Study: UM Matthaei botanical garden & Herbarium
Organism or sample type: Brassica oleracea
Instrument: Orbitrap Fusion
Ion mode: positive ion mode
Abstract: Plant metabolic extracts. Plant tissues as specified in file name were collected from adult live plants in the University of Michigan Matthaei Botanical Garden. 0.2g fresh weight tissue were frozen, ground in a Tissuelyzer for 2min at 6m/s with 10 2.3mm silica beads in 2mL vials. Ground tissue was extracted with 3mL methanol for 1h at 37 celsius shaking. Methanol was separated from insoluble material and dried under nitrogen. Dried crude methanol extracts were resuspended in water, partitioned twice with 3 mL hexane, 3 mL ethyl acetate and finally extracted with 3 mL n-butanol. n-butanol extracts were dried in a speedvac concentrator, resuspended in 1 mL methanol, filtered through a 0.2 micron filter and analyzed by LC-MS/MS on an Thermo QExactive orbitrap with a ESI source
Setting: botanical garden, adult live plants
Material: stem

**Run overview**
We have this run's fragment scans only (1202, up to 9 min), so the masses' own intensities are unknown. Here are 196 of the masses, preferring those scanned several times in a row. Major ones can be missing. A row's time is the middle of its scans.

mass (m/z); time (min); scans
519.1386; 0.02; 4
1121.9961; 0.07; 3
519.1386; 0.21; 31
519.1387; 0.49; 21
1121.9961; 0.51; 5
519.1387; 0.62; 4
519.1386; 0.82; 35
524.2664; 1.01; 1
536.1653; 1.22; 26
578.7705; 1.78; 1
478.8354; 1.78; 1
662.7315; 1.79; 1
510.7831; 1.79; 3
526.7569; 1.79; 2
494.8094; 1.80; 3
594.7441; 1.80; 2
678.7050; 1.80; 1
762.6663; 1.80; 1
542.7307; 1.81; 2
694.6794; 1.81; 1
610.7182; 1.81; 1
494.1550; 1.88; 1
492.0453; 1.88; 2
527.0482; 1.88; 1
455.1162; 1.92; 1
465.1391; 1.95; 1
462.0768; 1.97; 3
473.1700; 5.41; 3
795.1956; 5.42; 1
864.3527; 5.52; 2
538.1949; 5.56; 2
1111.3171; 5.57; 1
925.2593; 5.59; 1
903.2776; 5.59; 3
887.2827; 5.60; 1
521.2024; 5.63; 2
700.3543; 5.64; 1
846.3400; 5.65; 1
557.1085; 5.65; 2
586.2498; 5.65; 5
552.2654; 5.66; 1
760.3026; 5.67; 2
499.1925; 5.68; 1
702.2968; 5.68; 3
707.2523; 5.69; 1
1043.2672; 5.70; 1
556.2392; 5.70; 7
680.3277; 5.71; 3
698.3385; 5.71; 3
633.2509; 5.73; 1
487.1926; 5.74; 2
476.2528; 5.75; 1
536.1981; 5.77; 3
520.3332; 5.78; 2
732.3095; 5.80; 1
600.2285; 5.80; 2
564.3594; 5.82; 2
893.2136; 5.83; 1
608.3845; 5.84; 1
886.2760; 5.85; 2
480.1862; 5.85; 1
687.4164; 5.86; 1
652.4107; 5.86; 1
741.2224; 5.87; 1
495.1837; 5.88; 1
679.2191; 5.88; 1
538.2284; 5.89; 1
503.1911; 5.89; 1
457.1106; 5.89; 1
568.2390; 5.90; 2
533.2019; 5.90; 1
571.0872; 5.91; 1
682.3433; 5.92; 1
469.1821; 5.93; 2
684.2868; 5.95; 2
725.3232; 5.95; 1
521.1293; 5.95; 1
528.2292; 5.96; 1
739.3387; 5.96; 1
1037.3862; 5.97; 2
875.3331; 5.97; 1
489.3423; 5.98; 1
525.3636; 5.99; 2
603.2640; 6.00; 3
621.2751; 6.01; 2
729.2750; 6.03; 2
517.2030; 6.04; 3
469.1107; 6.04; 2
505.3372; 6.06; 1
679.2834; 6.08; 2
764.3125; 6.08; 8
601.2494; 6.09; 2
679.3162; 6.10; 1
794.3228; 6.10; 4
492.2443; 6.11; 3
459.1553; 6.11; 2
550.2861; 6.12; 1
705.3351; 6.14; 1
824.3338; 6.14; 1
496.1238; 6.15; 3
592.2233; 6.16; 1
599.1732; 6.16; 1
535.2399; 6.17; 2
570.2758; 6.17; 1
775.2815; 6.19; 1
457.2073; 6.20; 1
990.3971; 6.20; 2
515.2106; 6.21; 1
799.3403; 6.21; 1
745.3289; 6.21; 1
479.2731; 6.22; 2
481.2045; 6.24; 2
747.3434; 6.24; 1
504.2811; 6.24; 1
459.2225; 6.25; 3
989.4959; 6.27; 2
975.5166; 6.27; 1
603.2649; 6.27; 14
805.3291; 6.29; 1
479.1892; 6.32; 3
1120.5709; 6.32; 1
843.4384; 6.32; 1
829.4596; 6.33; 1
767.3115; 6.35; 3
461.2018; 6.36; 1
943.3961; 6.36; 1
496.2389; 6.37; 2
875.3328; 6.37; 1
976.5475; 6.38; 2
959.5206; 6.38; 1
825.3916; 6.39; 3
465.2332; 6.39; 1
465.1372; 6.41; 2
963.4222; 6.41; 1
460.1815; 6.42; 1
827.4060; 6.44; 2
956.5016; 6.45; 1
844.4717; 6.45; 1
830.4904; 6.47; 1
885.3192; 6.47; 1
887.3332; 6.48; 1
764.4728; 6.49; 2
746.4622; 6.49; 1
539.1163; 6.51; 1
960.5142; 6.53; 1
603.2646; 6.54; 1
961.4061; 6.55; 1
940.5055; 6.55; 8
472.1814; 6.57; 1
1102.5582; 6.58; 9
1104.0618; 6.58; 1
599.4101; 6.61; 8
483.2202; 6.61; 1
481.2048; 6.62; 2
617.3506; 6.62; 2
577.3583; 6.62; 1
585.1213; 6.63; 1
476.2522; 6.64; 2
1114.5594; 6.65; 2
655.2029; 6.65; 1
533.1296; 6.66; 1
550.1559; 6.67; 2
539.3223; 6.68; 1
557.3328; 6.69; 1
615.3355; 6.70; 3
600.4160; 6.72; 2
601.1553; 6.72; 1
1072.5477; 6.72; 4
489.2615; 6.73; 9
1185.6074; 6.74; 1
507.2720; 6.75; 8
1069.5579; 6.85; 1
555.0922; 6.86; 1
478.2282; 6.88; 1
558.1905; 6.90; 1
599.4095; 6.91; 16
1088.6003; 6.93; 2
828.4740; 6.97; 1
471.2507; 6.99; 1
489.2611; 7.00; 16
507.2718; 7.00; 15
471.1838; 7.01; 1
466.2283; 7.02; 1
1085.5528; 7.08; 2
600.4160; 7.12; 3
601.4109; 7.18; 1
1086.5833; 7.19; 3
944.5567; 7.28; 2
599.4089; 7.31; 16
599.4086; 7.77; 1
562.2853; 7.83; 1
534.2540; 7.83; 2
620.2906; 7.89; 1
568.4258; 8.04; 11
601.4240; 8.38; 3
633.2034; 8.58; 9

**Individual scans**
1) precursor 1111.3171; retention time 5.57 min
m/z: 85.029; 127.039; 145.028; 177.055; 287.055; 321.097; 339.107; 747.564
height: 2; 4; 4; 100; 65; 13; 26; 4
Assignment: [M+H]+ of C49H58O29: COc1cc(C=CC(=O)OC2C(OC3C(Oc4c(-c5ccc(O)cc5)oc5cc(OC6OC(CO)C(OC7OC(CO)C(O)C(O)C7O)C(O)C6O)cc(O)c5c4=O)OC(CO)C(O)C3O)OC(CO)C(O)C2O)ccc1O, or an isomer much like it. Class: Flavonoids.

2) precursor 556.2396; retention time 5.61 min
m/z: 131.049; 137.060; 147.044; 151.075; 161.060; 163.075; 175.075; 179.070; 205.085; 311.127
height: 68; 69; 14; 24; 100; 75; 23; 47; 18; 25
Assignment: [M+NH4]+ of C26H34O12; a weak lead is COc1cc(C(OC2OC(CO)C(O)C(O)C2O)C(CO)Oc2ccc(C=CCO)cc2OC)ccc1O or something close to it.

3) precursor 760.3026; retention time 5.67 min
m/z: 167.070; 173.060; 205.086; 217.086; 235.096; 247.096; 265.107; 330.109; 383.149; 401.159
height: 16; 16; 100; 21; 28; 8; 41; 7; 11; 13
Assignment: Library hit: Eleutheroside E; C34H46O18; [M+NH4]+; COc1cc(C2OCC3C(c4cc(OC)c(OC5OC(CO)C(O)C(O)C5O)c(OC)c4)OCC23)cc(OC)c1OC1OC(CO)C(O)C(O)C1O. No standard was run, so an isomer is possible. (Lignans, neolignans and related compounds > Lignan glycosides)

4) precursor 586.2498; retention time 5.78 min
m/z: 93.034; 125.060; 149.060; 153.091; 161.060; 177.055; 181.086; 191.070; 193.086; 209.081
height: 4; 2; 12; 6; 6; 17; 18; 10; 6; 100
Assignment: [M+NH4]+ of C27H36O13; a weak lead is Citrusin B, COc1cc(C(O)C(CO)Oc2c(OC)cc(C=CCO)cc2OC)ccc1OC1OC(CO)C(O)C(O)C1O or something close to it.
Chance of each structure for C27H36O13 [M+NH4]+:
  Citrusin B, COc1cc(C(O)C(CO)Oc2c(OC)cc(C=CCO)cc2OC)ccc1OC1OC(CO)C(O)C(O)C1O (0.30)
  Guaiacylglycerol beta-sinapyl ether 7-O-glucoside, COc1cc(C(OC2OC(CO)C(O)C(O)C2O)C(CO)Oc2c(OC)cc(C=CCO)cc2OC)ccc1O (0.11)
  COc1cc(C(O)C(CO)Oc2c(OC)cc(C=CCOC3OC(CO)C(O)C(O)C3O)cc2OC)ccc1O (0.03)
  other (0.56)

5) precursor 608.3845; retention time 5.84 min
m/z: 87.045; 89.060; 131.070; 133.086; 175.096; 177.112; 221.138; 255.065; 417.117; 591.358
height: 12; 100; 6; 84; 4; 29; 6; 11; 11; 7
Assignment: [M+NH4]+ of C26H54O14. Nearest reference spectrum HO-PEG13-OH, O(CCOCCOCCOCCO)CCOCCOCCOCCOCCOCCOCCOCCOCCO; the fit is partial, so an isomer is as likely.

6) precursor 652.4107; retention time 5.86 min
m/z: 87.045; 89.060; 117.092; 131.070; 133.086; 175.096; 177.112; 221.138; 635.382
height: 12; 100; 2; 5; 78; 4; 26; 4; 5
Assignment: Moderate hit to HO-PEG14-OH, OCCOCCOCCOCCOCCOCCOCCOCCOCCOCCOCCOCCOCCOCCO; C28H58O15 as [M+NH4]+. The formula is firmer than the structure.

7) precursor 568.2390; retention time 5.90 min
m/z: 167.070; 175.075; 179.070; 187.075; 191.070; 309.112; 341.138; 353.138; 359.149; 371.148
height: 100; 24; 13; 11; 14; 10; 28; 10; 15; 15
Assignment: [M+NH4]+ of C27H34O12; a weak lead is Scorzonoside, COc1cc(C2Oc3c(OC)cc(C=CCO)cc3C2CO)cc(OC)c1OC1OC(CO)C(O)C(O)C1O or something close to it. Class: 2-arylbenzofuran flavonoids.
Chance of each structure for C27H34O12 [M+NH4]+:
  Scorzonoside, COc1cc(C2Oc3c(OC)cc(C=CCO)cc3C2CO)cc(OC)c1OC1OC(CO)C(O)C(O)C1O (0.13)
  COc1cc(C2Oc3c(OC)cc(C=CCO)cc3C2COC2OC(CO)C(O)C(O)C2O)cc(OC)c1O (0.04)
  other (0.83)

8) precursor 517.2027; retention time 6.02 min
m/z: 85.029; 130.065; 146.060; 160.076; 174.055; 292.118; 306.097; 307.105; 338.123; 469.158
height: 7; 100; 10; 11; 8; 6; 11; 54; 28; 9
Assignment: [M+NH4]+ of C22H29NO12; a weak lead is O=C(O)Cc1cn(C2OC(CO)C(O)C(O)C2OC2OC(CO)C(O)C(O)C2O)c2ccccc12 or something close to it.

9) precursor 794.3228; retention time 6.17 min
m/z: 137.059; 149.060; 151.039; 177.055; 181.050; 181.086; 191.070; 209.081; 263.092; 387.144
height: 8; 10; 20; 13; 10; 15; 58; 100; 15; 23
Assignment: [M+NH4]+ of C38H48O17; a weak lead is COc1cc(C(O)C(CO)Oc2c(OC)cc(C3OC(c4cc(OC)c(O)c(OC)c4)C4COCC34)cc2OC)ccc1OC1OC(CO)C(O)C(O)C1O or something close to it. Class: Lignan glycosides.

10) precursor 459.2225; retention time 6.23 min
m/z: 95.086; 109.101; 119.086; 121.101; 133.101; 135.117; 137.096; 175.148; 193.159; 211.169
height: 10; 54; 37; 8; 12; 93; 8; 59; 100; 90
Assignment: Mass differences fit C12H20O10 to 135.117. [M+H]+ of C22H34O10; a weak lead is CC1=CC(=O)CC(C)(C)C1CCC(C)OC1OC(COC(=O)CC(=O)O)C(O)C(O)C1O or something close to it.

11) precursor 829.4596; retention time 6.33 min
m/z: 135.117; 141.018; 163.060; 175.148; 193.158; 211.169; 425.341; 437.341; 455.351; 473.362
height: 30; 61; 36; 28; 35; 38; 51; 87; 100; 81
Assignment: [M+H]+ of C42H68O16; a weak lead is CC1(CO)CC2C3=CCC4C5(C)CCC(OC6OC(C(=O)O)C(O)C(O)C6OC6OC(CO)C(O)C(O)C6O)C(C)(CO)C5CCC4(C)C3(C)CCC2(C)C(O)C1O or something close to it.

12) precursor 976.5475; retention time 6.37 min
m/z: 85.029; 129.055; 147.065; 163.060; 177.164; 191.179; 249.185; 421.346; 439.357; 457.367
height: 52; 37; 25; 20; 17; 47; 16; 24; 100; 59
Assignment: [M+NH4]+ of C48H78O19; a weak lead is CC1OC(OC2C(OC3C(OC4CCC5(C)C(CCC6(C)C5CC=C5C7CC(C)(CO)C(O)C(O)C7(C)CCC56C)C4(C)C)OC(C(=O)O)C(O)C3O)OC(CO)C(O)C2O)C(O)C(O)C1O or something close to it.

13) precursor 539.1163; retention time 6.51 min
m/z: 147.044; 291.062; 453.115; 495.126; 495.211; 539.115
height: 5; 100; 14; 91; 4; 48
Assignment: Mass differences fit CO2 to 495.126, C3H2O3 to 453.115. [M+Na]+ of C25H24O12; a weak lead is 6'-Malonyl Ononin, COc1ccc(-c2coc3cc(OC4OC(COC(=O)CC(=O)O)C(O)C(O)C4O)ccc3c2=O)cc1 or something close to it. Class: Isoflavonoids.

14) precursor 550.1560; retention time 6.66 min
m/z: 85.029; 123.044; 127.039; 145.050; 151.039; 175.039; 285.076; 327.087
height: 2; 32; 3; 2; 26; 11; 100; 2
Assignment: [M+NH4]+, C25H24O13, c1c(OC2OC(COC(=O)CC(=O)O)C(O)C(O)C2O)ccc2c1OCC1c3cc4c(cc3OC21)OCO4, Maackiain-3-O-glucosyl-6''-O-malonate [level 2] No standard was run, so an isomer is possible. Belongs to Isoflavonoids.

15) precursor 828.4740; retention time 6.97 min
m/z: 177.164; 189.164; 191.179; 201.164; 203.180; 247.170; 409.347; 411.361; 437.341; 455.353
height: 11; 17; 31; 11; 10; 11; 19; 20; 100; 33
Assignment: [M+NH4]+ of C42H66O15; a weak lead is CC1(C)CCC2(C(=O)OC3OC(CO)C(O)C(O)C3O)CCC3(C)C(=CCC4C5(C)CCC(OC6OC(C(=O)O)C(O)C(O)C6O)C(C)(C)C5CCC43C)C2C1O or something close to it.

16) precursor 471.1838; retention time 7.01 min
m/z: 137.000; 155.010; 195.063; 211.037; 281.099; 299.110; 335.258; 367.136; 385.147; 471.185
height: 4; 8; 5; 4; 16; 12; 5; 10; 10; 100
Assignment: [M+Na]+ of C20H32O11, probably CC(O)CC(=O)OC(C)CC(=O)OC(C)CC(=O)OC(C)CC(=O)OC(C)CC(=O)O. Class: Carboxylic acids and derivatives.
Chance of each structure for C20H32O11 [M+Na]+:
  CC(O)CC(=O)OC(C)CC(=O)OC(C)CC(=O)OC(C)CC(=O)OC(C)CC(=O)O (0.73)
  other (0.27)

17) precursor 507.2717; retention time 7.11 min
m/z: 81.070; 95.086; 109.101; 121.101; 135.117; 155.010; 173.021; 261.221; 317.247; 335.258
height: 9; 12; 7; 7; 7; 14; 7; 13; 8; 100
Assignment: Likely the lipid LPG 18:3 (C24H43O9P, [M+H]+).

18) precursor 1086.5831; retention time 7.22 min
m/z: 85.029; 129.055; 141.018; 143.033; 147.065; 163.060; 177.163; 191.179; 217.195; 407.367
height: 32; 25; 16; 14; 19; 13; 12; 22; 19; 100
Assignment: [M+NH4]+ of C54H84O21; probably Soyasaponin bg, CC1=C(O)C(=O)CC(OC2CC(C)(C)CC3C4=CCC5C6(C)CCC(OC7OC(C(=O)O)C(O)C(O)C7OC7OC(CO)C(O)C(O)C7OC7OC(C)C(O)C(O)C7O)C(C)(CO)C6CCC5(C)C4(C)CCC23C)O1 or a near isomer. Class: Prenol lipids.
Chance of each structure for C54H84O21 [M+NH4]+:
  Soyasaponin bg, CC1=C(O)C(=O)CC(OC2CC(C)(C)CC3C4=CCC5C6(C)CCC(OC7OC(C(=O)O)C(O)C(O)C7OC7OC(CO)C(O)C(O)C7OC7OC(C)C(O)C(O)C7O)C(C)(CO)C6CCC5(C)C4(C)CCC23C)O1 (0.29)
  other (0.71)

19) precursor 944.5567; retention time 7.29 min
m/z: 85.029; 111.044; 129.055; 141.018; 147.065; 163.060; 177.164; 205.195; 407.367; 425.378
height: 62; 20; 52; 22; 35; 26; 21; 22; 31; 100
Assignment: C48H78O17, [M+NH4]+, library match (level 2). SMILES CC1OC(OC2C(OC3C(OC4CCC5(C)C(CCC6(C)C5CC=C5C7CC(C)(C)CC(O)C7(C)CCC56C)C4(C)C)OC(C(=O)O)C(O)C3O)OC(CO)C(O)C2O)C(O)C(O)C1O Stereochemistry is not determined. (Prenol lipids)

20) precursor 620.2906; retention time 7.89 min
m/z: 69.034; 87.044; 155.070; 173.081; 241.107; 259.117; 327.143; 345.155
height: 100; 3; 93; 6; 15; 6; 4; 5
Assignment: [M+NH4]+ of C28H42O14; best candidate, uncertain: CC1CC(=O)OC(C)CC(=O)OC(C)CC(=O)OC(C)CC(=O)OC(C)CC(=O)OC(C)CC(=O)OC(C)CC(=O)O1.
Chance of each structure for C28H42O14 [M+NH4]+:
  CC1CC(=O)OC(C)CC(=O)OC(C)CC(=O)OC(C)CC(=O)OC(C)CC(=O)OC(C)CC(=O)OC(C)CC(=O)O1 (0.62)
  other (0.38)

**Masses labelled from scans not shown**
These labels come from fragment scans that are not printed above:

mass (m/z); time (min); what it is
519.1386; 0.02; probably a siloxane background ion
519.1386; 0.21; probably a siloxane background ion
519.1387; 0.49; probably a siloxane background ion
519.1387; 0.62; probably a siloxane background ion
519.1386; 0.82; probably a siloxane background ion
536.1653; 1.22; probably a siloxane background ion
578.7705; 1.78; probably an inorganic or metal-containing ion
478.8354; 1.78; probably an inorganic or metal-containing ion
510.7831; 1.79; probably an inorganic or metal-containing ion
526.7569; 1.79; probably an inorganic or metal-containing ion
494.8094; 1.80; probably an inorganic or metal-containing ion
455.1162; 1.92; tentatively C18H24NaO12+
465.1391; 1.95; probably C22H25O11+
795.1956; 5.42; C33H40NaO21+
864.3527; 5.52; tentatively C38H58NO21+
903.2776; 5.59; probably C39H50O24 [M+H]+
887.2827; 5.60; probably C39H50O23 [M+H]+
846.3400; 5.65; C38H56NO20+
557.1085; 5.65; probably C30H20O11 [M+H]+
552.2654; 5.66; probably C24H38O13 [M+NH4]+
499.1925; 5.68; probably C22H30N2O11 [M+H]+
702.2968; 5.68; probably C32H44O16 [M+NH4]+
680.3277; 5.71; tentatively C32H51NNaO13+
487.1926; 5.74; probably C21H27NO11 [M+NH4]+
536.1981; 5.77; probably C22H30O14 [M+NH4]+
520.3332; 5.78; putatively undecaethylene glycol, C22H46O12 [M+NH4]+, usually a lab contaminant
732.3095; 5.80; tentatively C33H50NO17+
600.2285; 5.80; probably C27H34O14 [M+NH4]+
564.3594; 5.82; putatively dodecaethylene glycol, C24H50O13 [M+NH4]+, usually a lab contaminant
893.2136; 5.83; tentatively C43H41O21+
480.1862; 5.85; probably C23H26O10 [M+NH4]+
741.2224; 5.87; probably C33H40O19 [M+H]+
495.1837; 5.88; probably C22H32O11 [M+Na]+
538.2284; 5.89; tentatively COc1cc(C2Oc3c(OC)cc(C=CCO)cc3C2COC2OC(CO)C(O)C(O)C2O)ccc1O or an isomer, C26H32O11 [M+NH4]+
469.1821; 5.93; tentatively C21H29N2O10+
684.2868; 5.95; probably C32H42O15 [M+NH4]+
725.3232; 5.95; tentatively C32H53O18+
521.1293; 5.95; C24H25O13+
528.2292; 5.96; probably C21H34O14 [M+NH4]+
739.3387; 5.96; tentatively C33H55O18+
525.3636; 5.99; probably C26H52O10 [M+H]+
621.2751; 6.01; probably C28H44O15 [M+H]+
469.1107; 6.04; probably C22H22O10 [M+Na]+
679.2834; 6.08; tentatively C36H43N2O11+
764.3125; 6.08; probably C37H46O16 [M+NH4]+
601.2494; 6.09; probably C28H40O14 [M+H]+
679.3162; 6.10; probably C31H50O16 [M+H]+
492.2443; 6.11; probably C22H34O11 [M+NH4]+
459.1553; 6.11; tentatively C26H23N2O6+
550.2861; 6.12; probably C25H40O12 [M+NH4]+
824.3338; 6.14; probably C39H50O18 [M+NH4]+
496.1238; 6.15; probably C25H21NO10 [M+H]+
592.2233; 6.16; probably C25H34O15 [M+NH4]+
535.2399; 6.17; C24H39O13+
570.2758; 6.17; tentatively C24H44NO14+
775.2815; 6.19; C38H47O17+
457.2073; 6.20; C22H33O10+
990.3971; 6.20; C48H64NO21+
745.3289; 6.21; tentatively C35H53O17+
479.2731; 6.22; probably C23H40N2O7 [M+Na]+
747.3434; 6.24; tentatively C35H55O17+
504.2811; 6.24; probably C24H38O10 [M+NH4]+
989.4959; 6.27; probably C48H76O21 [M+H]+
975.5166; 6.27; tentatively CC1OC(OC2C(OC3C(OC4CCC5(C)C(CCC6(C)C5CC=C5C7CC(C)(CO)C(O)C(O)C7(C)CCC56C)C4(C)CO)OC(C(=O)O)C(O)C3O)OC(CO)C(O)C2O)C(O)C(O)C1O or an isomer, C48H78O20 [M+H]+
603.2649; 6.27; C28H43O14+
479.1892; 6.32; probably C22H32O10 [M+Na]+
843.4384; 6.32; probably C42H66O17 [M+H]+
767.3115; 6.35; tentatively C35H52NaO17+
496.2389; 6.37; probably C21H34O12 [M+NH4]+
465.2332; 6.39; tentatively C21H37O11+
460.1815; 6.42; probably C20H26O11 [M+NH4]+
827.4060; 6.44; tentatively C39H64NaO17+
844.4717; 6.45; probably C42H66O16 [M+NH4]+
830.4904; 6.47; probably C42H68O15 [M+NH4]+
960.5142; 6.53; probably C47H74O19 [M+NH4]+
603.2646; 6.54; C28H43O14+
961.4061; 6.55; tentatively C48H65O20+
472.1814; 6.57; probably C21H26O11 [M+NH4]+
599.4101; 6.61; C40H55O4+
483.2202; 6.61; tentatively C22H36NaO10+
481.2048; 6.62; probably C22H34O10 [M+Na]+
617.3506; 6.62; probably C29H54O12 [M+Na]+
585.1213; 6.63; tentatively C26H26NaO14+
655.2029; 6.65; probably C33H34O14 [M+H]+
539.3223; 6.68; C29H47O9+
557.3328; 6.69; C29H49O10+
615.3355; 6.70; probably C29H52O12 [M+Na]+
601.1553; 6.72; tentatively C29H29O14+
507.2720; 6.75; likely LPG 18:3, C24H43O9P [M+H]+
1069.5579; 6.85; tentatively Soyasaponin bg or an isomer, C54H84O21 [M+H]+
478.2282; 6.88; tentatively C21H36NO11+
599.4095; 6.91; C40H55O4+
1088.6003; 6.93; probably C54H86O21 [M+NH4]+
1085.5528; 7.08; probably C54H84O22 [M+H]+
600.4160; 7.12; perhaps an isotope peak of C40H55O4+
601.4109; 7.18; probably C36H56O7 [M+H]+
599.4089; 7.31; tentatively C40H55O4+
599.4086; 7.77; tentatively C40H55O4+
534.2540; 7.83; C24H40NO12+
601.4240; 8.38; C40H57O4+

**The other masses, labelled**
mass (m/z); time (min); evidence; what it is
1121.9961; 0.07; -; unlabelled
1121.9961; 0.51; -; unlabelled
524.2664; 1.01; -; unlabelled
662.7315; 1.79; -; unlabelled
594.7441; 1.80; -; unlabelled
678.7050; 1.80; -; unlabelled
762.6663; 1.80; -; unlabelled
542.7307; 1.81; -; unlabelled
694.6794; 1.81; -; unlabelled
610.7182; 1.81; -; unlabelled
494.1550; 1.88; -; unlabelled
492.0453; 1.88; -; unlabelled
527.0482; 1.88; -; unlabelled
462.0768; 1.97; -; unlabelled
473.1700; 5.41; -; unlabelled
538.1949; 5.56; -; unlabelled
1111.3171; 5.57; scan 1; COc1cc(C=CC(=O)OC2C(OC3C(Oc4c(-c5ccc(O)cc5)oc5cc(OC6OC(CO)C(OC7OC(CO)C(O)C(O)C7O)C(O)C6O)cc(O)c5c4=O)OC(CO)C(O)C3O)OC(CO)C(O)C2O)ccc1O or an isomer, C49H58O29 [M+H]+
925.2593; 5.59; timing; probably [M+Na]+ of the molecule that gives 903.2776 (C39H50O24)
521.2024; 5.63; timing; probably [M+H-H2O]+ of the molecule that gives 556.2392 (C26H34O12)
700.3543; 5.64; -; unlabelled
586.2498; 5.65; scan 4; tentatively Citrusin B or an isomer, C27H36O13 [M+NH4]+
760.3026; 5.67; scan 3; putatively Eleutheroside E or an isomer, C34H46O18 [M+NH4]+
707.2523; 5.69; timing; probably [M+Na]+ of the molecule that gives 702.2968 (C32H44O16)
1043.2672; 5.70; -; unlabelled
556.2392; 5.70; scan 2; tentatively COc1cc(C(OC2OC(CO)C(O)C(O)C2O)C(CO)Oc2ccc(C=CCO)cc2OC)ccc1O or an isomer, C26H34O12 [M+NH4]+
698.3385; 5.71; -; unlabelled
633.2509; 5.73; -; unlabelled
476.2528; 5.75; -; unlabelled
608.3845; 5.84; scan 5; tentatively HO-PEG13-OH or an isomer, C26H54O14 [M+NH4]+, usually a lab contaminant
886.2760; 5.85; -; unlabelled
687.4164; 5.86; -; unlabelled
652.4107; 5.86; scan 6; tentatively HO-PEG14-OH or an isomer, C28H58O15 [M+NH4]+, usually a lab contaminant
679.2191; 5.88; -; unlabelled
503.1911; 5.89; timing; probably [M+H-H2O]+ of the molecule that gives 538.2284 (C26H32O11)
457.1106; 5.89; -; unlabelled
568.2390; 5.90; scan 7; tentatively Scorzonoside or an isomer, C27H34O12 [M+NH4]+
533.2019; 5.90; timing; probably [M+H-H2O]+ of the molecule that gives 568.2390 (tentatively Scorzonoside or an isomer)
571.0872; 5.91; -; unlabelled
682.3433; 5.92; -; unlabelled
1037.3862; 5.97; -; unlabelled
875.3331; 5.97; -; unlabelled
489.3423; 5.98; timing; probably [M+H-2H2O]+ of the molecule that gives 525.3636 (C26H52O10)
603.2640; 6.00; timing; probably [M+H-H2O]+ of the molecule that gives 621.2751 (C28H44O15)
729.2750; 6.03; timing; probably [M+H-H2O]+ of the molecule that gives 764.3125 (C37H46O16)
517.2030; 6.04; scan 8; tentatively O=C(O)Cc1cn(C2OC(CO)C(O)C(O)C2OC2OC(CO)C(O)C(O)C2O)c2ccccc12 or an isomer, C22H29NO12 [M+NH4]+
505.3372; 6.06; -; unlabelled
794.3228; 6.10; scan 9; tentatively COc1cc(C(O)C(CO)Oc2c(OC)cc(C3OC(c4cc(OC)c(O)c(OC)c4)C4COCC34)cc2OC)ccc1OC1OC(CO)C(O)C(O)C1O or an isomer, C38H48O17 [M+NH4]+
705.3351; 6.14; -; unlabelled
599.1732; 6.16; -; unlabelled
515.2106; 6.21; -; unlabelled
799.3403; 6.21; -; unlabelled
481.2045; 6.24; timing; probably [M+Na]+ of the molecule that gives 459.2225 (C22H34O10)
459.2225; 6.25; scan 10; tentatively CC1=CC(=O)CC(C)(C)C1CCC(C)OC1OC(COC(=O)CC(=O)O)C(O)C(O)C1O or an isomer, C22H34O10 [M+H]+
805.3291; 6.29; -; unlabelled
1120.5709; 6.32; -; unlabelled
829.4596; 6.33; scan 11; tentatively CC1(CO)CC2C3=CCC4C5(C)CCC(OC6OC(C(=O)O)C(O)C(O)C6OC6OC(CO)C(O)C(O)C6O)C(C)(CO)C5CCC4(C)C3(C)CCC2(C)C(O)C1O or an isomer, C42H68O16 [M+H]+
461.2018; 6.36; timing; probably [M+H-H2O]+ of the molecule that gives 496.2389 (C21H34O12)
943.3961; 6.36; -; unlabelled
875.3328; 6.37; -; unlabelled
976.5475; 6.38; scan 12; tentatively CC1OC(OC2C(OC3C(OC4CCC5(C)C(CCC6(C)C5CC=C5C7CC(C)(CO)C(O)C(O)C7(C)CCC56C)C4(C)C)OC(C(=O)O)C(O)C3O)OC(CO)C(O)C2O)C(O)C(O)C1O or an isomer, C48H78O19 [M+NH4]+
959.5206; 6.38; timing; probably [M+H]+ of the molecule that gives 976.5475 (C48H78O19)
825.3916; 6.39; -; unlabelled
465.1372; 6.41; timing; probably [M+Na]+ of the molecule that gives 460.1815 (C20H26O11)
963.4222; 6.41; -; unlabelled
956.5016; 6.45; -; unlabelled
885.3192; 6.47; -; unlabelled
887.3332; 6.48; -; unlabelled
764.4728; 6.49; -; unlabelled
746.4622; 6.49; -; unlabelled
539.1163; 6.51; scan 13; tentatively 6'-Malonyl Ononin or an isomer, C25H24O12 [M+Na]+
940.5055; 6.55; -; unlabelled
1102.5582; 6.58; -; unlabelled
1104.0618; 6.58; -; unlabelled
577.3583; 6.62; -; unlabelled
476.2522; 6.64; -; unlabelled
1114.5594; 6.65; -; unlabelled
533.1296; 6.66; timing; probably [M+H]+ of the molecule that gives 550.1559 (putatively Maackiain-3-O-glucosyl-6''-O-malonate or an isomer)
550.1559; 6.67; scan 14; putatively Maackiain-3-O-glucosyl-6''-O-malonate or an isomer, C25H24O13 [M+NH4]+
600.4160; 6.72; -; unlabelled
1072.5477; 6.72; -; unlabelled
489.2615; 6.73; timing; probably [M+H-H2O]+ of the molecule that gives 507.2720 (likely LPG 18:3)
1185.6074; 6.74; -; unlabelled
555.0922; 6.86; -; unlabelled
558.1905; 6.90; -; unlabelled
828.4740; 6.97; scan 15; tentatively CC1(C)CCC2(C(=O)OC3OC(CO)C(O)C(O)C3O)CCC3(C)C(=CCC4C5(C)CCC(OC6OC(C(=O)O)C(O)C(O)C6O)C(C)(C)C5CCC43C)C2C1O or an isomer, C42H66O15 [M+NH4]+
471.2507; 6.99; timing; probably [M+H-2H2O]+ of the molecule that gives 507.2718 (likely LPG 18:3)
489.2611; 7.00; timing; probably [M+H-H2O]+ of the molecule that gives 507.2718 (likely LPG 18:3)
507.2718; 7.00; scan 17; likely LPG 18:3, C24H43O9P [M+H]+
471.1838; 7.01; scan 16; likely CC(O)CC(=O)OC(C)CC(=O)OC(C)CC(=O)OC(C)CC(=O)OC(C)CC(=O)O, C20H32O11 [M+Na]+
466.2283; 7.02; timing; probably [M+NH4]+ of the molecule that gives 471.1838 (C20H32O11)
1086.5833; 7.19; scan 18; likely Soyasaponin bg or an isomer, C54H84O21 [M+NH4]+
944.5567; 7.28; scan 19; putatively CC1OC(OC2C(OC3C(OC4CCC5(C)C(CCC6(C)C5CC=C5C7CC(C)(C)CC(O)C7(C)CCC56C)C4(C)C)OC(C(=O)O)C(O)C3O)OC(CO)C(O)C2O)C(O)C(O)C1O or an isomer, C48H78O17 [M+NH4]+
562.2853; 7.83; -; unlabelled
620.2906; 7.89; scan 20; tentatively CC1CC(=O)OC(C)CC(=O)OC(C)CC(=O)OC(C)CC(=O)OC(C)CC(=O)OC(C)CC(=O)OC(C)CC(=O)O1, C28H42O14 [M+NH4]+, usually a lab contaminant
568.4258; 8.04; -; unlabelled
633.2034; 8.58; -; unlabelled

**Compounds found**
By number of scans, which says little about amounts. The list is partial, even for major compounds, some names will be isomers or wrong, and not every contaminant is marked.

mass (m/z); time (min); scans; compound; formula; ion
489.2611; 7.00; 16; likely LPG 18:3; C24H43O9P; probably [M+H-H2O]+
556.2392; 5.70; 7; tentatively COc1cc(C(OC2OC(CO)C(O)C(O)C2O)C(CO)Oc2ccc(C=CCO)cc2OC)ccc1O or an isomer; C26H34O12; [M+NH4]+
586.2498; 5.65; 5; tentatively Citrusin B or an isomer; C27H36O13; [M+NH4]+
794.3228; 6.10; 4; tentatively COc1cc(C(O)C(CO)Oc2c(OC)cc(C3OC(c4cc(OC)c(O)c(OC)c4)C4COCC34)cc2OC)ccc1OC1OC(CO)C(O)C(O)C1O or an isomer; C38H48O17; [M+NH4]+
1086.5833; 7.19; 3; likely Soyasaponin bg or an isomer; C54H84O21; [M+NH4]+
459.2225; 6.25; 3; tentatively CC1=CC(=O)CC(C)(C)C1CCC(C)OC1OC(COC(=O)CC(=O)O)C(O)C(O)C1O or an isomer; C22H34O10; [M+H]+
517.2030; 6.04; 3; tentatively O=C(O)Cc1cn(C2OC(CO)C(O)C(O)C2OC2OC(CO)C(O)C(O)C2O)c2ccccc12 or an isomer; C22H29NO12; [M+NH4]+
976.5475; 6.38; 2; tentatively CC1OC(OC2C(OC3C(OC4CCC5(C)C(CCC6(C)C5CC=C5C7CC(C)(CO)C(O)C(O)C7(C)CCC56C)C4(C)C)OC(C(=O)O)C(O)C3O)OC(CO)C(O)C2O)C(O)C(O)C1O or an isomer; C48H78O19; [M+NH4]+
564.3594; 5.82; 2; putatively dodecaethylene glycol, usually a lab contaminant; C24H50O13; [M+NH4]+
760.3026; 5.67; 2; putatively Eleutheroside E or an isomer; C34H46O18; [M+NH4]+
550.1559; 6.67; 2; putatively Maackiain-3-O-glucosyl-6''-O-malonate or an isomer; C25H24O13; [M+NH4]+
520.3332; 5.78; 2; putatively undecaethylene glycol, usually a lab contaminant; C22H46O12; [M+NH4]+
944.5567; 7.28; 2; putatively CC1OC(OC2C(OC3C(OC4CCC5(C)C(CCC6(C)C5CC=C5C7CC(C)(C)CC(O)C7(C)CCC56C)C4(C)C)OC(C(=O)O)C(O)C3O)OC(CO)C(O)C2O)C(O)C(O)C1O or an isomer; C48H78O17; [M+NH4]+
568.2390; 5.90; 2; tentatively Scorzonoside or an isomer; C27H34O12; [M+NH4]+
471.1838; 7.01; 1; likely CC(O)CC(=O)OC(C)CC(=O)OC(C)CC(=O)OC(C)CC(=O)OC(C)CC(=O)O; C20H32O11; [M+Na]+
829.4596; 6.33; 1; tentatively CC1(CO)CC2C3=CCC4C5(C)CCC(OC6OC(C(=O)O)C(O)C(O)C6OC6OC(CO)C(O)C(O)C6O)C(C)(CO)C5CCC4(C)C3(C)CCC2(C)C(O)C1O or an isomer; C42H68O16; [M+H]+
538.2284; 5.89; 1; tentatively COc1cc(C2Oc3c(OC)cc(C=CCO)cc3C2COC2OC(CO)C(O)C(O)C2O)ccc1O or an isomer; C26H32O11; [M+NH4]+
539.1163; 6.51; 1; tentatively 6'-Malonyl Ononin or an isomer; C25H24O12; [M+Na]+
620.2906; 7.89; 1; tentatively CC1CC(=O)OC(C)CC(=O)OC(C)CC(=O)OC(C)CC(=O)OC(C)CC(=O)OC(C)CC(=O)OC(C)CC(=O)O1, usually a lab contaminant; C28H42O14; [M+NH4]+
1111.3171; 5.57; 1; COc1cc(C=CC(=O)OC2C(OC3C(Oc4c(-c5ccc(O)cc5)oc5cc(OC6OC(CO)C(OC7OC(CO)C(O)C(O)C7O)C(O)C6O)cc(O)c5c4=O)OC(CO)C(O)C3O)OC(CO)C(O)C2O)ccc1O or an isomer; C49H58O29; [M+H]+
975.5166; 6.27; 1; tentatively CC1OC(OC2C(OC3C(OC4CCC5(C)C(CCC6(C)C5CC=C5C7CC(C)(CO)C(O)C(O)C7(C)CCC56C)C4(C)CO)OC(C(=O)O)C(O)C3O)OC(CO)C(O)C2O)C(O)C(O)C1O or an isomer; C48H78O20; [M+H]+
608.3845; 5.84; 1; tentatively HO-PEG13-OH or an isomer, usually a lab contaminant; C26H54O14; [M+NH4]+
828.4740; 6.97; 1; tentatively CC1(C)CCC2(C(=O)OC3OC(CO)C(O)C(O)C3O)CCC3(C)C(=CCC4C5(C)CCC(OC6OC(C(=O)O)C(O)C(O)C6O)C(C)(C)C5CCC43C)C2C1O or an isomer; C42H66O15; [M+NH4]+
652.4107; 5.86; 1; tentatively HO-PEG14-OH or an isomer, usually a lab contaminant; C28H58O15; [M+NH4]+